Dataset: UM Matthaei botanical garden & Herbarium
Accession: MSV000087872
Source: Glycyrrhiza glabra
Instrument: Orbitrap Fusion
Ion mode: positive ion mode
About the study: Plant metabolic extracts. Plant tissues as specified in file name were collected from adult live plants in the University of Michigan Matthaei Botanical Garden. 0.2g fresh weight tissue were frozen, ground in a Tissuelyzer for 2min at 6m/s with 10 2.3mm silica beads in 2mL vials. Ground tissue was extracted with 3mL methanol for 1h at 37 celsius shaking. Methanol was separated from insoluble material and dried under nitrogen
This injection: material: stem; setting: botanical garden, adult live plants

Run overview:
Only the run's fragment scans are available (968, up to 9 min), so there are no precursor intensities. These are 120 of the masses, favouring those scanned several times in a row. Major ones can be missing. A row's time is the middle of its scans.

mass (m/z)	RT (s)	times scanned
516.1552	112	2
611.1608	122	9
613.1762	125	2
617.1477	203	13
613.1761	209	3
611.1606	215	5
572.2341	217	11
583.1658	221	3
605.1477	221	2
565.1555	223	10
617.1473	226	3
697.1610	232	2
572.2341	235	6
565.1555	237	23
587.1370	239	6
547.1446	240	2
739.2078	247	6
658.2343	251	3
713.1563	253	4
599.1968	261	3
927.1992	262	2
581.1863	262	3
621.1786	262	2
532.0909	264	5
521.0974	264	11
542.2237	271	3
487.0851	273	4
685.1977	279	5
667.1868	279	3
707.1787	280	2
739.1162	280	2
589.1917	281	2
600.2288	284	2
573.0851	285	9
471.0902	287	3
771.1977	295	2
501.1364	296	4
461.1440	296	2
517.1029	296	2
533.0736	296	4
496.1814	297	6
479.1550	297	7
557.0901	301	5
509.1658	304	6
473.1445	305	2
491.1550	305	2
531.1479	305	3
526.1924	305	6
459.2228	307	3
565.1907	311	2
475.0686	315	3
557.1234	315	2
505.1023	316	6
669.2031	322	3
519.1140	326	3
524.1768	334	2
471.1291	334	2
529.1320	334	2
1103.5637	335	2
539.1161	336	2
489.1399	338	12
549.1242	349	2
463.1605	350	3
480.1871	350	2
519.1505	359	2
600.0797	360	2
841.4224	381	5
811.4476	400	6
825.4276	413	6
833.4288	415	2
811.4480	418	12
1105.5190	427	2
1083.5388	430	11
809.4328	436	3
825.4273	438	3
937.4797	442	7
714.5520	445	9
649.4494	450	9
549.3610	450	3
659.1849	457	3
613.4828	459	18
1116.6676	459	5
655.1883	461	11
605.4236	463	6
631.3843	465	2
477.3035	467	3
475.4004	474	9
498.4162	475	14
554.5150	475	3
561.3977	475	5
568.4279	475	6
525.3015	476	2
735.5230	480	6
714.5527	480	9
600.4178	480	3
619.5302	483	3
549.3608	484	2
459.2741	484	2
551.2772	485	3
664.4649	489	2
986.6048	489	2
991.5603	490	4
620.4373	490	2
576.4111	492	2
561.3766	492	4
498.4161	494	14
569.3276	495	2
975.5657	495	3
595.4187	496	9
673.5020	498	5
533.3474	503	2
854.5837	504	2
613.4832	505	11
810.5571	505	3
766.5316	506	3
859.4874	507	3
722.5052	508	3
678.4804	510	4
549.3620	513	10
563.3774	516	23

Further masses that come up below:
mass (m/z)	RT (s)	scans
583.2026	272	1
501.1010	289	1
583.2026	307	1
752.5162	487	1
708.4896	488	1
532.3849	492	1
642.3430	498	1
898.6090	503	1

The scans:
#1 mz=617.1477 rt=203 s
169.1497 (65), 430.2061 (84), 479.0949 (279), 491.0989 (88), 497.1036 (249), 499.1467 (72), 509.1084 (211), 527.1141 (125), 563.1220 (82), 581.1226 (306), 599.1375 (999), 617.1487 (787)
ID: [M+Na]+ of C27H30O15, probably Vicenin 2, O=c1cc(-c2ccc(O)cc2)oc2c(C3OC(CO)C(O)C(O)C3O)c(O)c(C3OC(CO)C(O)C(O)C3O)c(O)c12.
Peaks:
617.1487 = C27H30NaO15+ precursor
599.1375 = C27H28NaO14+
527.1141 = C24H24NaO12+
499.1467 = C22H27O13+
497.1036 = C23H22NaO11+
479.0949 = C23H20NaO10+
Ranked candidates for C27H30O15 [M+Na]+:
Vicenin 2, O=c1cc(-c2ccc(O)cc2)oc2c(C3OC(CO)C(O)C(O)C3O)c(O)c(C3OC(CO)C(O)C(O)C3O)c(O)c12 (0.82)
O=c1c(-c2ccc(O)cc2)coc2c(C3OC(CO)C(O)C(O)C3O)c(O)c(C3OC(CO)C(O)C(O)C3O)c(O)c12 (0.04)
none of these (0.14)

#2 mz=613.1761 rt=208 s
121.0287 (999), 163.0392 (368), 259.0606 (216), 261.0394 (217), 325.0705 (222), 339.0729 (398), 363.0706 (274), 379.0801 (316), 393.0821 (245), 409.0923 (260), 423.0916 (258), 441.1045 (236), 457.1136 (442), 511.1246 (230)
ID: [M+H]+ of C27H32O16; a weak lead is O=C(CC(=O)c1c(O)c(C2OC(CO)C(O)C(O)C2O)c(O)c(C2OC(CO)C(O)C(O)C2O)c1O)c1ccc(O)cc1 or something close to it.
Peaks:
511.1246 = C26H23O11+
441.1045 = C19H21O12+
423.0916 = C19H19O11+
393.0821 = C18H17O10+
363.0706 = C17H15O9+
339.0729 = C15H15O9+
325.0705 = C18H13O6+
261.0394 = C13H9O6+
259.0606 = C14H11O5+
163.0392 = C9H7O3+
121.0287 = C7H5O2+
Ranked candidates for C27H32O16 [M+H]+:
O=C(CC(=O)c1c(O)c(C2OC(CO)C(O)C(O)C2O)c(O)c(C2OC(CO)C(O)C(O)C2O)c1O)c1ccc(O)cc1 (0.41)
O=C1CC(O)(c2ccc(O)cc2)Oc2c1c(O)c(C1OC(CO)C(O)C(O)C1O)c(O)c2C1OC(CO)C(O)C(O)C1O (0.14)
none of these (0.45)

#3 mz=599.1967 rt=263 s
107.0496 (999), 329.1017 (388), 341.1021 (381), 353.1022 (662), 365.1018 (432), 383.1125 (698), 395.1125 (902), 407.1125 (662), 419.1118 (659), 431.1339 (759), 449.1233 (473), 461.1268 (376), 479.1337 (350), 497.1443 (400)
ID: [M+H]+ of C27H34O15, probably Phloretin + C-Hex, C-Hex, O=C(CCc1ccc(O)cc1)c1c(O)c(C2OC(CO)C(O)C(O)C2O)c(O)c(C2OC(CO)C(O)C(O)C2O)c1O.
Peaks:
497.1443 = C26H25O10+
479.1337 = C26H23O9+
449.1233 = C25H21O8+
431.1339 = C22H23O9+
419.1118 = C24H19O7+
341.1021 = C19H17O6+
329.1017 = C18H17O6+
107.0496 = C7H7O+ hydroxybenzyl
Ranked candidates for C27H34O15 [M+H]+:
Phloretin + C-Hex, C-Hex, O=C(CCc1ccc(O)cc1)c1c(O)c(C2OC(CO)C(O)C(O)C2O)c(O)c(C2OC(CO)C(O)C(O)C2O)c1O (0.75)
O=C(CCc1cc(C2OC(CO)C(O)C(O)C2O)c(O)c(C2OC(CO)C(O)C(O)C2O)c1)c1c(O)cc(O)cc1O (0.04)
none of these (0.21)

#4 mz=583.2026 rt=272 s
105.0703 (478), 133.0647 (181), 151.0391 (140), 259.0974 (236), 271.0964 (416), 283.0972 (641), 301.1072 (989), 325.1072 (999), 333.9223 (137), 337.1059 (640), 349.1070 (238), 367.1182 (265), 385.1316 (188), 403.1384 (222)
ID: [M+H]+ of C27H34O14; a weak lead is O=C(CCc1ccccc1)c1c(OC2OC(CO)C(O)C(O)C2O)cc(O)c(C2OC(CO)C(O)C(O)C2O)c1O or something close to it.
Peaks:
403.1384 = C21H23O8+
325.1072 = C19H17O5+
301.1072 = C17H17O5+
283.0972 = C17H15O4+
271.0964 = C16H15O4+
259.0974 = C15H15O4+
151.0391 = C8H7O3+
133.0647 = C9H9O+
105.0703 = C8H9+
Ranked candidates for C27H34O14 [M+H]+:
O=C(CCc1ccccc1)c1c(OC2OC(CO)C(O)C(O)C2O)cc(O)c(C2OC(CO)C(O)C(O)C2O)c1O (0.15)
O=C(CCc1ccccc1)c1c(O)cc(OC2OC(CO)C(O)C(O)C2O)c(C2OC(CO)C(O)C(O)C2O)c1O (in silico) (0.04)
none of these (0.81)

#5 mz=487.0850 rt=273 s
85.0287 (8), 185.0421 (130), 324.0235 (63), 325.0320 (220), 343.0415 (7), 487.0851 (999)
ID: [M+Na]+ of C21H20O12; a weak lead is Hyperoside, O=c1c(OC2OC(CO)C(O)C(O)C2O)c(-c2ccc(O)c(O)c2)oc2cc(O)cc(O)c12 or something close to it.
Peaks:
487.0851 = C21H20NaO12+ precursor
325.0320 = C15H10NaO7+
324.0235 = C15H9NaO7+•
185.0421 = C6H10NaO5+

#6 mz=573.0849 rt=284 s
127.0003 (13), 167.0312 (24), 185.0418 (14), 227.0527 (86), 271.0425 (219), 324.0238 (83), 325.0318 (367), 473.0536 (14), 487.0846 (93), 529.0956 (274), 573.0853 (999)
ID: Formula C24H22O15, ion [M+Na]+. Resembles Quercetin 3-O-malonylglucoside (O=C(O)CC(=O)OCC1OC(Oc2c(-c3ccc(O)c(O)c3)oc3cc(O)cc(O)c3c2=O)C(O)C(O)C1O) but not peak for peak; possibly an isomer.
Peaks:
573.0853 = C24H22NaO15+ precursor
529.0956 = C23H22NaO13+
487.0846 = C21H20NaO12+
325.0318 = C15H10NaO7+
324.0238 = C15H9NaO7+•
271.0425 = C9H12NaO8+
227.0527 = C8H12NaO6+
185.0418 = C6H10NaO5+
167.0312 = C6H8NaO4+
127.0003 = C3H4NaO4+

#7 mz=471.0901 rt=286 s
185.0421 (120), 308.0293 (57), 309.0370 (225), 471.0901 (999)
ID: Likely Kaempferol-3-O-glucoside, O=c1c(OC2OC(CO)C(O)C(O)C2O)c(-c2ccc(O)cc2)oc2cc(O)cc(O)c12 or a close isomer (C21H20O11, [M+Na]+).
Peaks:
471.0901 = C21H20NaO11+ precursor
309.0370 = C15H10NaO6+
308.0293 = C15H9NaO6+•
185.0421 = C6H10NaO5+

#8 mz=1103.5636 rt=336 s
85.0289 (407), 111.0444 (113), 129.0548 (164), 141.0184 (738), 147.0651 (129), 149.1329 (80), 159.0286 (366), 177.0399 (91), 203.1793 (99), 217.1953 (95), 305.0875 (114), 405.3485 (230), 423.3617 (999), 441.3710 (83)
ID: [M+H]+ of C54H86O23; a weak lead is CC1OC(OC2C(OC3CCC4(C)C(CCC5(C)C4CC=C4C6CC(C)(C)CCC6(C(=O)OC6OC(CO)C(O)C(O)C6O)CCC45C)C3(C)C)OC(C(=O)O)C(O)C2OC2OC(CO)C(O)C(O)C2O)C(O)C(O)C1O or something close to it. Likely class: Prenol lipids.
Peaks:
441.3710 = C30H49O2+
423.3617 = C30H47O+
305.0875 = C12H17O9+
217.1953 = C16H25+
203.1793 = C15H23+
177.0399 = C6H9O6+
159.0286 = C6H7O5+
149.1329 = C11H17+
147.0651 = C6H11O4+
141.0184 = C6H5O4+
129.0548 = C6H9O3+
111.0444 = C6H7O2+
85.0289 = C4H5O2+

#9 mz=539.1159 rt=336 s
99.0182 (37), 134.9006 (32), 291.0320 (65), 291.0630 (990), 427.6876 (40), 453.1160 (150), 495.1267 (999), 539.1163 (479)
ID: [M+Na]+ of C25H24O12; a weak lead is 6'-Malonyl Ononin, COc1ccc(-c2coc3cc(OC4OC(COC(=O)CC(=O)O)C(O)C(O)C4O)ccc3c2=O)cc1 or something close to it.
Peaks:
539.1163 = C25H24NaO12+ precursor
495.1267 = C24H24NaO10+
453.1160 = C22H22NaO9+
291.0630 = C16H12NaO4+
291.0320 = C8H12NaO10+

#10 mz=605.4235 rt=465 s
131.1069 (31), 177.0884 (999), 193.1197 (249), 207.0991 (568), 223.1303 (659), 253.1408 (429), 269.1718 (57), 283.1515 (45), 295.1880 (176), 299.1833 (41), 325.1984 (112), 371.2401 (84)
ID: Likely Polidocanol, CCCCCCCCCCCCOCCOCCOCCOCCOCCOCCOCCOCCOCCO or a close isomer (C30H62O10, [M+Na]+). Likely class: Organooxygen compounds. This ion alone may not settle the call.
Peaks:
371.2401 = C18H36NaO6+
299.1833 = C14H28NaO5+
269.1718 = C13H26NaO4+

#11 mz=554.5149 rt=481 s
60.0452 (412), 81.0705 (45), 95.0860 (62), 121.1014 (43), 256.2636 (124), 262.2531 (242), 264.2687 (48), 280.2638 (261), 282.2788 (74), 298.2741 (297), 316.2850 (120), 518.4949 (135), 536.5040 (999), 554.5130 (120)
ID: Tentatively the lipid Cer 34:1;O3 (C34H67NO4, [M+H]+).
Peaks:
554.5130 = C34H68NO4+ precursor
536.5040 = C34H66NO3+
518.4949 = C34H64NO2+
316.2850 = C18H38NO3+
298.2741 = C18H36NO2+
282.2788 = C18H36NO+
280.2638 = C18H34NO+
264.2687 = C18H34N+
262.2531 = C18H32N+
256.2636 = C16H34NO+
121.1014 = C9H13+
95.0860 = C7H11+
81.0705 = C6H9+
60.0452 = C2H6NO+

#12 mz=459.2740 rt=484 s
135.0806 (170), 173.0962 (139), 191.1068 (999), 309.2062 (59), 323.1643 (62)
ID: [M+H]+ of C27H38O6, probably CCCCOCCOCC(O)COc1ccc(C(C)(C)c2ccc(OCC3CO3)cc2)cc1.
Peaks:
309.2062 = C18H29O4+
191.1068 = C12H15O2+
173.0962 = C12H13O+
135.0806 = C9H11O+
Ranked candidates for C27H38O6 [M+H]+:
CCCCOCCOCC(O)COc1ccc(C(C)(C)c2ccc(OCC3CO3)cc2)cc1 (0.71)
none of these (0.29)

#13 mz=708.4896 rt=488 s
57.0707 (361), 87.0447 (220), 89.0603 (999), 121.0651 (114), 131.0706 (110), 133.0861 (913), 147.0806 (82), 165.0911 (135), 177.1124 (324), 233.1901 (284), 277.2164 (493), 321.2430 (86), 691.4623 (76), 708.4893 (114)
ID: [M+NH4]+ of C36H66O12; best candidate, uncertain: Octoxynol-11, CC(C)(C)CC(C)(C)c1ccc(OCCOCCOCCOCCOCCOCCOCCOCCOCCOCCOCCO)cc1. Likely class: Benzene and substituted derivatives.
Peaks:
708.4893 = C36H70NO12+ precursor
691.4623 = C36H67O12+
321.2430 = C20H33O3+
277.2164 = C18H29O2+
233.1901 = C16H25O+
177.1124 = C8H17O4+
165.0911 = C10H13O2+
147.0806 = C10H11O+
133.0861 = C6H13O3+
131.0706 = C6H11O3+
121.0651 = C8H9O+
89.0603 = C4H9O2+
87.0447 = C4H7O2+
57.0707 = C4H9+
Ranked candidates for C36H66O12 [M+NH4]+:
Octoxynol-11, CC(C)(C)CC(C)(C)c1ccc(OCCOCCOCCOCCOCCOCCOCCOCCOCCOCCOCCO)cc1 (0.65)
CCCCCCCCc1ccc(OCCOCCOCCOCCOCCOCCOCCOCCOCCOCCOCCO)cc1 (0.03)
none of these (0.32)

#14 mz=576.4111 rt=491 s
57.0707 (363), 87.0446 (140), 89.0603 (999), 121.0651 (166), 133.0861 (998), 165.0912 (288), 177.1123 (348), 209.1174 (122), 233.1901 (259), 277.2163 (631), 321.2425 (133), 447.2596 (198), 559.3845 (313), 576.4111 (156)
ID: [M+NH4]+ of C30H54O9; best candidate, uncertain: Anapoe-X-114, CC(C)(C)CC(C)(C)c1ccc(OCCOCCOCCOCCOCCOCCOCCOCCO)cc1.
Peaks:
576.4111 = C30H58NO9+ precursor
559.3845 = C30H55O9+
447.2596 = C22H39O9+
277.2163 = C18H29O2+
233.1901 = C16H25O+
209.1174 = C12H17O3+
177.1123 = C8H17O4+
165.0912 = C10H13O2+
133.0861 = C6H13O3+
121.0651 = C8H9O+
89.0603 = C4H9O2+
87.0446 = C4H7O2+
57.0707 = C4H9+
Ranked candidates for C30H54O9 [M+NH4]+:
Anapoe-X-114, CC(C)(C)CC(C)(C)c1ccc(OCCOCCOCCOCCOCCOCCOCCOCCO)cc1 (0.54)
CCCCCCCCc1ccc(OCCOCCOCCOCCOCCOCCOCCOCCO)cc1 (0.11)
none of these (0.35)

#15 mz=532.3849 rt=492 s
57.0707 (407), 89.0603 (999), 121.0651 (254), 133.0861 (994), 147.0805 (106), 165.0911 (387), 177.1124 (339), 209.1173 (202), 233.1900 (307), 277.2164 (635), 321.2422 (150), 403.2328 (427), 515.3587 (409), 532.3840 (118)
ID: [M+NH4]+ of C28H50O8, probably CC(C)(C)CC(C)(C)c1ccc(OCCOCCOCCOCCOCCOCCOCCO)cc1.
Peaks:
532.3840 = C28H54NO8+ precursor
515.3587 = C28H51O8+
403.2328 = C20H35O8+
277.2164 = C18H29O2+
233.1900 = C16H25O+
209.1173 = C12H17O3+
165.0911 = C10H13O2+
147.0805 = C10H11O+
121.0651 = C8H9O+
57.0707 = C4H9+
Ranked candidates for C28H50O8 [M+NH4]+:
CC(C)(C)CC(C)(C)c1ccc(OCCOCCOCCOCCOCCOCCOCCO)cc1 (0.79)
none of these (0.21)

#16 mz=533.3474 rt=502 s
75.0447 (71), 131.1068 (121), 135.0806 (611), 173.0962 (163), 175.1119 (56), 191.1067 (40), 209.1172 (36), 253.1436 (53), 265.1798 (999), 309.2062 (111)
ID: [M+H]+ of C31H48O7, probably CCCCOCCOCC(O)COc1ccc(C(C)(C)c2ccc(OCC(O)COCCCC)cc2)cc1.
Peaks:
309.2062 = C18H29O4+
265.1798 = C16H25O3+
253.1436 = C14H21O4+
175.1119 = C12H15O+
173.0962 = C12H13O+
135.0806 = C9H11O+
131.1068 = C7H15O2+
75.0447 = C3H7O2+
Ranked candidates for C31H48O7 [M+H]+:
CCCCOCCOCC(O)COc1ccc(C(C)(C)c2ccc(OCC(O)COCCCC)cc2)cc1 (0.74)
none of these (0.26)

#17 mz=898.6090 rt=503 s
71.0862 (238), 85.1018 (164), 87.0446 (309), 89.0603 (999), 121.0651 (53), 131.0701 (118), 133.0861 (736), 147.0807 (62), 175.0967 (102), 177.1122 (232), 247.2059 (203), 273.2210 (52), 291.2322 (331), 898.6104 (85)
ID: [M+NH4]+ of C45H84O16; a weak lead is CCCCCCCCCc1ccc(OCCOCCOCCOCCOCCOCCOCCOCCOCCOCCOCCOCCOCCOCCOCCO)cc1 or something close to it.
Peaks:
898.6104 = C45H88NO16+ precursor
291.2322 = C19H31O2+
273.2210 = C19H29O+
247.2059 = C17H27O+
177.1122 = C8H17O4+
175.0967 = C8H15O4+
147.0807 = C10H11O+
133.0861 = C6H13O3+
131.0701 = C6H11O3+
121.0651 = C8H9O+
89.0603 = C4H9O2+
87.0446 = C4H7O2+
85.1018 = C6H13+
71.0862 = C5H11+
Ranked candidates for C45H84O16 [M+NH4]+:
CCCCCCCCCc1ccc(OCCOCCOCCOCCOCCOCCOCCOCCOCCOCCOCCOCCOCCOCCOCCO)cc1 (0.39)
CCC(C)CCC(CC)c1ccc(OCCOCCOCCOCCOCCOCCOCCOCCOCCOCCOCCOCCOCCOCCOCCO)cc1 (0.04)
none of these (0.57)

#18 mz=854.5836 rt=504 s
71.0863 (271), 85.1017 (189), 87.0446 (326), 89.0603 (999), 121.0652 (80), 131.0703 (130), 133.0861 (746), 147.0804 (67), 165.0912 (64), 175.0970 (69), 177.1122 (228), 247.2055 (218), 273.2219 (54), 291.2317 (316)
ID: [M+NH4]+ of C43H80O15; a weak lead is CCCCCCCCCc1ccc(OCCOCCOCCOCCOCCOCCOCCOCCOCCOCCOCCOCCOCCOCCO)cc1 or something close to it.
Peaks:
291.2317 = C19H31O2+
273.2219 = C19H29O+
247.2055 = C17H27O+
177.1122 = C8H17O4+
175.0970 = C8H15O4+
165.0912 = C10H13O2+
147.0804 = C10H11O+
133.0861 = C6H13O3+
131.0703 = C6H11O3+
121.0652 = C8H9O+
89.0603 = C4H9O2+
87.0446 = C4H7O2+
85.1017 = C6H13+
71.0863 = C5H11+
Ranked candidates for C43H80O15 [M+NH4]+:
CCCCCCCCCc1ccc(OCCOCCOCCOCCOCCOCCOCCOCCOCCOCCOCCOCCOCCOCCO)cc1 (0.33)
CCC(C)CCC(CC)c1ccc(OCCOCCOCCOCCOCCOCCOCCOCCOCCOCCOCCOCCOCCOCCO)cc1 (0.06)
CCCCCCC(C)(C)c1ccc(OCCOCCOCCOCCOCCOCCOCCOCCOCCOCCOCCOCCOCCOCCO)cc1 (0.04)
none of these (0.57)

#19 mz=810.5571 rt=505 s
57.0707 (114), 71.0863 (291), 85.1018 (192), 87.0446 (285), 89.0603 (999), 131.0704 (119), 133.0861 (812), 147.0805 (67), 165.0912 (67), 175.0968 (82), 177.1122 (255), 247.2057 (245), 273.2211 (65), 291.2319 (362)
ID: [M+NH4]+ of C41H76O14; a weak lead is CCCCCCCCCc1ccc(OCCOCCOCCOCCOCCOCCOCCOCCOCCOCCOCCOCCOCCO)cc1 or something close to it.
Peaks:
291.2319 = C19H31O2+
273.2211 = C19H29O+
247.2057 = C17H27O+
177.1122 = C8H17O4+
175.0968 = C8H15O4+
165.0912 = C10H13O2+
147.0805 = C10H11O+
133.0861 = C6H13O3+
131.0704 = C6H11O3+
89.0603 = C4H9O2+
87.0446 = C4H7O2+
85.1018 = C6H13+
71.0863 = C5H11+
57.0707 = C4H9+
Ranked candidates for C41H76O14 [M+NH4]+:
CCCCCCCCCc1ccc(OCCOCCOCCOCCOCCOCCOCCOCCOCCOCCOCCOCCOCCO)cc1 (0.23)
CCCCCCC(C)(C)c1ccc(OCCOCCOCCOCCOCCOCCOCCOCCOCCOCCOCCOCCOCCO)cc1 (0.05)
CCC(C)CCC(CC)c1ccc(OCCOCCOCCOCCOCCOCCOCCOCCOCCOCCOCCOCCOCCO)cc1 (0.05)
CCCCCC(C)(CC)c1ccc(OCCOCCOCCOCCOCCOCCOCCOCCOCCOCCOCCOCCOCCO)cc1 (0.03)
none of these (0.64)

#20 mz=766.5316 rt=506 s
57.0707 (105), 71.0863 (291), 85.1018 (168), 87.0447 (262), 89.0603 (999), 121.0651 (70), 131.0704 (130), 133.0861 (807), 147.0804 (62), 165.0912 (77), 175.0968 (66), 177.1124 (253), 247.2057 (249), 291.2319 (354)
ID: [M+NH4]+ of C39H72O13; a weak lead is CCCCCCCCCc1ccc(OCCOCCOCCOCCOCCOCCOCCOCCOCCOCCOCCOCCO)cc1 or something close to it.
Peaks:
291.2319 = C19H31O2+
247.2057 = C17H27O+
177.1124 = C8H17O4+
175.0968 = C8H15O4+
165.0912 = C10H13O2+
147.0804 = C10H11O+
133.0861 = C6H13O3+
131.0704 = C6H11O3+
121.0651 = C8H9O+
89.0603 = C4H9O2+
87.0447 = C4H7O2+
85.1018 = C6H13+
71.0863 = C5H11+
57.0707 = C4H9+
Ranked candidates for C39H72O13 [M+NH4]+:
CCCCCCCCCc1ccc(OCCOCCOCCOCCOCCOCCOCCOCCOCCOCCOCCOCCO)cc1 (0.33)
CCCCCCC(C)(C)c1ccc(OCCOCCOCCOCCOCCOCCOCCOCCOCCOCCOCCOCCO)cc1 (0.04)
none of these (0.63)

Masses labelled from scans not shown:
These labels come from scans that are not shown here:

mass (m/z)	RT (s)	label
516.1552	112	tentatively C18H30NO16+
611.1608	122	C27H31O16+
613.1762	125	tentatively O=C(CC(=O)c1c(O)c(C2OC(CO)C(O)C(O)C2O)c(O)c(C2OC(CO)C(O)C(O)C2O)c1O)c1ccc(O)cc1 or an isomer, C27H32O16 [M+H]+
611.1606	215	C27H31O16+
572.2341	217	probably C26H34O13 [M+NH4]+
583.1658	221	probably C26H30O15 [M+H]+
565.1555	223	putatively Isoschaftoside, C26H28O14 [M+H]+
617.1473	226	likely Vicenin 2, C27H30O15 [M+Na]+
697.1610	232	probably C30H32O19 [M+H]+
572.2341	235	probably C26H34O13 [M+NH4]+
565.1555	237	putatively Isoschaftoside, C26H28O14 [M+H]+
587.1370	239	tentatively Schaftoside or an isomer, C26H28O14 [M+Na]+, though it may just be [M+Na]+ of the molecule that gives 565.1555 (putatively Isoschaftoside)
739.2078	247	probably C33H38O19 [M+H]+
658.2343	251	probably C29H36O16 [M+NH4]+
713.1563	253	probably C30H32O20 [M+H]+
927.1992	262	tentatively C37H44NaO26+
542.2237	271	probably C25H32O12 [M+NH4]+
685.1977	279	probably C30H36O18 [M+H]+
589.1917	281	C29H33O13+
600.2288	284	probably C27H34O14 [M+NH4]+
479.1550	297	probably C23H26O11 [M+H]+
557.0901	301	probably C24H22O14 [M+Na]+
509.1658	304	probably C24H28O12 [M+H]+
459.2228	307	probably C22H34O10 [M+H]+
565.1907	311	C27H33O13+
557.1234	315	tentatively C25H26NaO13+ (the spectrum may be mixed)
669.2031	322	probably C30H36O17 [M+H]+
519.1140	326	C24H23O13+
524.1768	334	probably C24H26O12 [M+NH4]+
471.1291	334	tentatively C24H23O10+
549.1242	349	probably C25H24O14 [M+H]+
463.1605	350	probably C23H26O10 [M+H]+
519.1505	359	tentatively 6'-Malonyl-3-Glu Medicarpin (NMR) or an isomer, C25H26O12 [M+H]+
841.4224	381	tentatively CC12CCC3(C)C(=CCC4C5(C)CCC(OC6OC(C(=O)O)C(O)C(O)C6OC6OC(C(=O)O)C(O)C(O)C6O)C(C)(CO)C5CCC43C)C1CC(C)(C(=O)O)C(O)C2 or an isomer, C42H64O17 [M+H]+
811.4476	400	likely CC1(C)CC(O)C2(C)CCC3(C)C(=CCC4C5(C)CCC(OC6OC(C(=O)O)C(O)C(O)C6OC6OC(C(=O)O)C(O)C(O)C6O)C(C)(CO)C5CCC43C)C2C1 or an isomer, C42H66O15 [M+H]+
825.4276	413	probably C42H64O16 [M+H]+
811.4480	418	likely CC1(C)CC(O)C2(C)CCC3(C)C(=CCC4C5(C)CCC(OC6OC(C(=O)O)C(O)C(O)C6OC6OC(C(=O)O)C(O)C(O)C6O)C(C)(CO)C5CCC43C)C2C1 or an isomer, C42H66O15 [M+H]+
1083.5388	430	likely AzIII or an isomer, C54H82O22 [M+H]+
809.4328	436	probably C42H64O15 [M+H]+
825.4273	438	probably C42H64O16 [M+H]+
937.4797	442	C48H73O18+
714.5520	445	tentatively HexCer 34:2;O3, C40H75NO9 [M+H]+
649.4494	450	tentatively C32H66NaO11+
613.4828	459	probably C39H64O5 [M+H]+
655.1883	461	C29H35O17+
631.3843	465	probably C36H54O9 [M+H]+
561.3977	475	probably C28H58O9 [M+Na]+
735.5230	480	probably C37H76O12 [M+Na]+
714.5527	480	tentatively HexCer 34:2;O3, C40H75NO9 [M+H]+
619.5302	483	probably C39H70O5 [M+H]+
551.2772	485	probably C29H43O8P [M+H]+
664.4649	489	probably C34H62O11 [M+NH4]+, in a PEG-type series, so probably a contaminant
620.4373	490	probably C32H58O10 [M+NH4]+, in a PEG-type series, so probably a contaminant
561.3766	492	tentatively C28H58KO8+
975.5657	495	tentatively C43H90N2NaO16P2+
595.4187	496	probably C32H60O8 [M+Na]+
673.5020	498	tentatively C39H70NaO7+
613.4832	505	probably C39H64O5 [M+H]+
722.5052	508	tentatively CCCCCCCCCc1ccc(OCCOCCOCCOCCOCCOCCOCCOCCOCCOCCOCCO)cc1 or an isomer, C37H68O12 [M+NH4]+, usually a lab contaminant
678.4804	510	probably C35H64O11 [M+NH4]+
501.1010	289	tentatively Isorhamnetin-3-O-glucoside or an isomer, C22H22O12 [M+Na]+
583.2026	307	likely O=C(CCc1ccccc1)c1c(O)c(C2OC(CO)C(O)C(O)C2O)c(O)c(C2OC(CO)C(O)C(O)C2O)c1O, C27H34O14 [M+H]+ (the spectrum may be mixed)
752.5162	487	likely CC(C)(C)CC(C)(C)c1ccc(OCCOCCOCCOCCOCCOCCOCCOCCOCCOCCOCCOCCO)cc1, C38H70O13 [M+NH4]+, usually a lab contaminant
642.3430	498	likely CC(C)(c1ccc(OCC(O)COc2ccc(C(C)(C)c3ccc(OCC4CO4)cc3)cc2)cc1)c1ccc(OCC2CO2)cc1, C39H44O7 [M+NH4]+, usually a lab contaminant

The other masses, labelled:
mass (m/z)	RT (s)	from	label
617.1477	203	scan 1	likely Vicenin 2, C27H30O15 [M+Na]+
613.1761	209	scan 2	tentatively O=C(CC(=O)c1c(O)c(C2OC(CO)C(O)C(O)C2O)c(O)c(C2OC(CO)C(O)C(O)C2O)c1O)c1ccc(O)cc1 or an isomer, C27H32O16 [M+H]+
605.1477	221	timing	probably [M+Na]+ of the molecule that gives 583.1658 (C26H30O15)
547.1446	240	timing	probably [M+H-H2O]+ of the molecule that gives 565.1555 (putatively Isoschaftoside)
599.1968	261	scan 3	likely Phloretin + C-Hex, C-Hex, C27H34O15 [M+H]+
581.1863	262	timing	probably [M+H-H2O]+ of the molecule that gives 599.1968 (likely Phloretin + C-Hex, C-Hex)
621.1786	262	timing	probably [M+Na]+ of the molecule that gives 599.1968 (likely Phloretin + C-Hex, C-Hex)
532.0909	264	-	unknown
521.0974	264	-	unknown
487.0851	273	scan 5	tentatively Hyperoside or an isomer, C21H20O12 [M+Na]+
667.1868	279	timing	probably [M+H-H2O]+ of the molecule that gives 685.1977 (C30H36O18)
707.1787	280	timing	probably [M+Na]+ of the molecule that gives 685.1977 (C30H36O18)
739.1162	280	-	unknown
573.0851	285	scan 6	tentatively Quercetin 3-O-malonylglucoside or an isomer, C24H22O15 [M+Na]+
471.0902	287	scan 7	likely Kaempferol-3-O-glucoside or an isomer, C21H20O11 [M+Na]+
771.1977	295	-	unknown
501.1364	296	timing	probably [M+Na]+ of the molecule that gives 479.1550 (C23H26O11)
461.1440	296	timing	probably [M+H-H2O]+ of the molecule that gives 479.1550 (C23H26O11)
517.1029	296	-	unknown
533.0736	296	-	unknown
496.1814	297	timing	probably [M+NH4]+ of the molecule that gives 479.1550 (C23H26O11)
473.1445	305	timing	probably [M+H-2H2O]+ of the molecule that gives 509.1658 (C24H28O12)
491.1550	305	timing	probably [M+H-H2O]+ of the molecule that gives 509.1658 (C24H28O12)
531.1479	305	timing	probably [M+Na]+ of the molecule that gives 509.1658 (C24H28O12)
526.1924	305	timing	probably [M+NH4]+ of the molecule that gives 509.1658 (C24H28O12)
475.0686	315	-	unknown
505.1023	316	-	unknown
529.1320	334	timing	probably [M+Na]+ of the molecule that gives 524.1768 (C24H26O12)
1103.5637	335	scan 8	tentatively CC1OC(OC2C(OC3CCC4(C)C(CCC5(C)C4CC=C4C6CC(C)(C)CCC6(C(=O)OC6OC(CO)C(O)C(O)C6O)CCC45C)C3(C)C)OC(C(=O)O)C(O)C2OC2OC(CO)C(O)C(O)C2O)C(O)C(O)C1O or an isomer, C54H86O23 [M+H]+
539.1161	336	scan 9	tentatively 6'-Malonyl Ononin or an isomer, C25H24O12 [M+Na]+
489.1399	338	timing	probably [M+H-H2O]+ of the molecule that gives 524.1768 (C24H26O12)
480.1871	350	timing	probably [M+NH4]+ of the molecule that gives 463.1605 (C23H26O10)
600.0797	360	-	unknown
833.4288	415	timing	probably [M+Na]+ of the molecule that gives 811.4480 (C42H66O15)
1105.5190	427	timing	probably [M+Na]+ of the molecule that gives 1083.5388 (likely AzIII or an isomer)
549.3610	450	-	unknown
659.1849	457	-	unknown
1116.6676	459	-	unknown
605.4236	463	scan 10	likely Polidocanol or an isomer, C30H62O10 [M+Na]+, usually a lab contaminant
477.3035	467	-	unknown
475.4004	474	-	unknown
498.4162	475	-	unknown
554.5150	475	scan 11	tentatively Cer 34:1;O3, C34H67NO4 [M+H]+
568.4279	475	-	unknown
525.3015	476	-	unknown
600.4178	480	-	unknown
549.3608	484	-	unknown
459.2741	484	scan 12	likely CCCCOCCOCC(O)COc1ccc(C(C)(C)c2ccc(OCC3CO3)cc2)cc1, C27H38O6 [M+H]+, usually a lab contaminant
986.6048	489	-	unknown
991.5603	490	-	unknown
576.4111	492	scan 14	tentatively Anapoe-X-114, C30H54O9 [M+NH4]+, usually a lab contaminant
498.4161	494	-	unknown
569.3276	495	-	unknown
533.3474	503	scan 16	likely CCCCOCCOCC(O)COc1ccc(C(C)(C)c2ccc(OCC(O)COCCCC)cc2)cc1, C31H48O7 [M+H]+, usually a lab contaminant
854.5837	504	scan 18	tentatively CCCCCCCCCc1ccc(OCCOCCOCCOCCOCCOCCOCCOCCOCCOCCOCCOCCOCCOCCO)cc1 or an isomer, C43H80O15 [M+NH4]+, usually a lab contaminant
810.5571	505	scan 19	tentatively CCCCCCCCCc1ccc(OCCOCCOCCOCCOCCOCCOCCOCCOCCOCCOCCOCCOCCO)cc1 or an isomer, C41H76O14 [M+NH4]+, usually a lab contaminant
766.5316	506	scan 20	tentatively CCCCCCCCCc1ccc(OCCOCCOCCOCCOCCOCCOCCOCCOCCOCCOCCOCCO)cc1 or an isomer, C39H72O13 [M+NH4]+, usually a lab contaminant
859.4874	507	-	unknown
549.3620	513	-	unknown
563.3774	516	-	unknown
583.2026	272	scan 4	tentatively O=C(CCc1ccccc1)c1c(OC2OC(CO)C(O)C(O)C2O)cc(O)c(C2OC(CO)C(O)C(O)C2O)c1O or an isomer, C27H34O14 [M+H]+
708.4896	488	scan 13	tentatively Octoxynol-11, C36H66O12 [M+NH4]+, usually a lab contaminant
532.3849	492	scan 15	likely CC(C)(C)CC(C)(C)c1ccc(OCCOCCOCCOCCOCCOCCOCCO)cc1, C28H50O8 [M+NH4]+, usually a lab contaminant
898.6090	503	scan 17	tentatively CCCCCCCCCc1ccc(OCCOCCOCCOCCOCCOCCOCCOCCOCCOCCOCCOCCOCCOCCOCCO)cc1 or an isomer, C45H84O16 [M+NH4]+, usually a lab contaminant

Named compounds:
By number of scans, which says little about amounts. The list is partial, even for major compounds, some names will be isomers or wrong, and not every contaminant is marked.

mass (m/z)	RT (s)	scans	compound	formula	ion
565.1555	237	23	putatively Isoschaftoside	C26H28O14	[M+H]+
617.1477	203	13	likely Vicenin 2	C27H30O15	[M+Na]+
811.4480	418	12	likely CC1(C)CC(O)C2(C)CCC3(C)C(=CCC4C5(C)CCC(OC6OC(C(=O)O)C(O)C(O)C6OC6OC(C(=O)O)C(O)C(O)C6O)C(C)(CO)C5CCC43C)C2C1 or an isomer	C42H66O15	[M+H]+
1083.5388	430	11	likely AzIII or an isomer	C54H82O22	[M+H]+
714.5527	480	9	tentatively HexCer 34:2;O3	C40H75NO9	[M+H]+
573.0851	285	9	tentatively Quercetin 3-O-malonylglucoside or an isomer	C24H22O15	[M+Na]+
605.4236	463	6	likely Polidocanol or an isomer, usually a lab contaminant	C30H62O10	[M+Na]+
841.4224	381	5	tentatively CC12CCC3(C)C(=CCC4C5(C)CCC(OC6OC(C(=O)O)C(O)C(O)C6OC6OC(C(=O)O)C(O)C(O)C6O)C(C)(CO)C5CCC43C)C1CC(C)(C(=O)O)C(O)C2 or an isomer	C42H64O17	[M+H]+
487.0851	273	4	tentatively Hyperoside or an isomer	C21H20O12	[M+Na]+
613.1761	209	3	tentatively O=C(CC(=O)c1c(O)c(C2OC(CO)C(O)C(O)C2O)c(O)c(C2OC(CO)C(O)C(O)C2O)c1O)c1ccc(O)cc1 or an isomer	C27H32O16	[M+H]+
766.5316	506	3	tentatively CCCCCCCCCc1ccc(OCCOCCOCCOCCOCCOCCOCCOCCOCCOCCOCCOCCO)cc1 or an isomer, usually a lab contaminant	C39H72O13	[M+NH4]+
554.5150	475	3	tentatively Cer 34:1;O3	C34H67NO4	[M+H]+
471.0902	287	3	likely Kaempferol-3-O-glucoside or an isomer	C21H20O11	[M+Na]+
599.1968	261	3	likely Phloretin + C-Hex, C-Hex	C27H34O15	[M+H]+
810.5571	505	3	tentatively CCCCCCCCCc1ccc(OCCOCCOCCOCCOCCOCCOCCOCCOCCOCCOCCOCCOCCO)cc1 or an isomer, usually a lab contaminant	C41H76O14	[M+NH4]+
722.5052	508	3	tentatively CCCCCCCCCc1ccc(OCCOCCOCCOCCOCCOCCOCCOCCOCCOCCOCCO)cc1 or an isomer, usually a lab contaminant	C37H68O12	[M+NH4]+
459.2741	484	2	likely CCCCOCCOCC(O)COc1ccc(C(C)(C)c2ccc(OCC3CO3)cc2)cc1, usually a lab contaminant	C27H38O6	[M+H]+
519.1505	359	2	tentatively 6'-Malonyl-3-Glu Medicarpin (NMR) or an isomer	C25H26O12	[M+H]+
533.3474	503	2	likely CCCCOCCOCC(O)COc1ccc(C(C)(C)c2ccc(OCC(O)COCCCC)cc2)cc1, usually a lab contaminant	C31H48O7	[M+H]+
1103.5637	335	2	tentatively CC1OC(OC2C(OC3CCC4(C)C(CCC5(C)C4CC=C4C6CC(C)(C)CCC6(C(=O)OC6OC(CO)C(O)C(O)C6O)CCC45C)C3(C)C)OC(C(=O)O)C(O)C2OC2OC(CO)C(O)C(O)C2O)C(O)C(O)C1O or an isomer	C54H86O23	[M+H]+
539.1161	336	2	tentatively 6'-Malonyl Ononin or an isomer	C25H24O12	[M+Na]+
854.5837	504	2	tentatively CCCCCCCCCc1ccc(OCCOCCOCCOCCOCCOCCOCCOCCOCCOCCOCCOCCOCCOCCO)cc1 or an isomer, usually a lab contaminant	C43H80O15	[M+NH4]+
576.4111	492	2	tentatively Anapoe-X-114, usually a lab contaminant	C30H54O9	[M+NH4]+
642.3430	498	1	likely CC(C)(c1ccc(OCC(O)COc2ccc(C(C)(C)c3ccc(OCC4CO4)cc3)cc2)cc1)c1ccc(OCC2CO2)cc1, usually a lab contaminant	C39H44O7	[M+NH4]+
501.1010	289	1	tentatively Isorhamnetin-3-O-glucoside or an isomer	C22H22O12	[M+Na]+
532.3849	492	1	likely CC(C)(C)CC(C)(C)c1ccc(OCCOCCOCCOCCOCCOCCOCCO)cc1, usually a lab contaminant	C28H50O8	[M+NH4]+
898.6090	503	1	tentatively CCCCCCCCCc1ccc(OCCOCCOCCOCCOCCOCCOCCOCCOCCOCCOCCOCCOCCOCCOCCO)cc1 or an isomer, usually a lab contaminant	C45H84O16	[M+NH4]+
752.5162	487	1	likely CC(C)(C)CC(C)(C)c1ccc(OCCOCCOCCOCCOCCOCCOCCOCCOCCOCCOCCOCCO)cc1, usually a lab contaminant	C38H70O13	[M+NH4]+
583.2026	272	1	tentatively O=C(CCc1ccccc1)c1c(OC2OC(CO)C(O)C(O)C2O)cc(O)c(C2OC(CO)C(O)C(O)C2O)c1O or an isomer	C27H34O14	[M+H]+
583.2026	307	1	likely O=C(CCc1ccccc1)c1c(O)c(C2OC(CO)C(O)C(O)C2O)c(O)c(C2OC(CO)C(O)C(O)C2O)c1O (the spectrum may be mixed)	C27H34O14	[M+H]+
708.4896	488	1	tentatively Octoxynol-11, usually a lab contaminant	C36H66O12	[M+NH4]+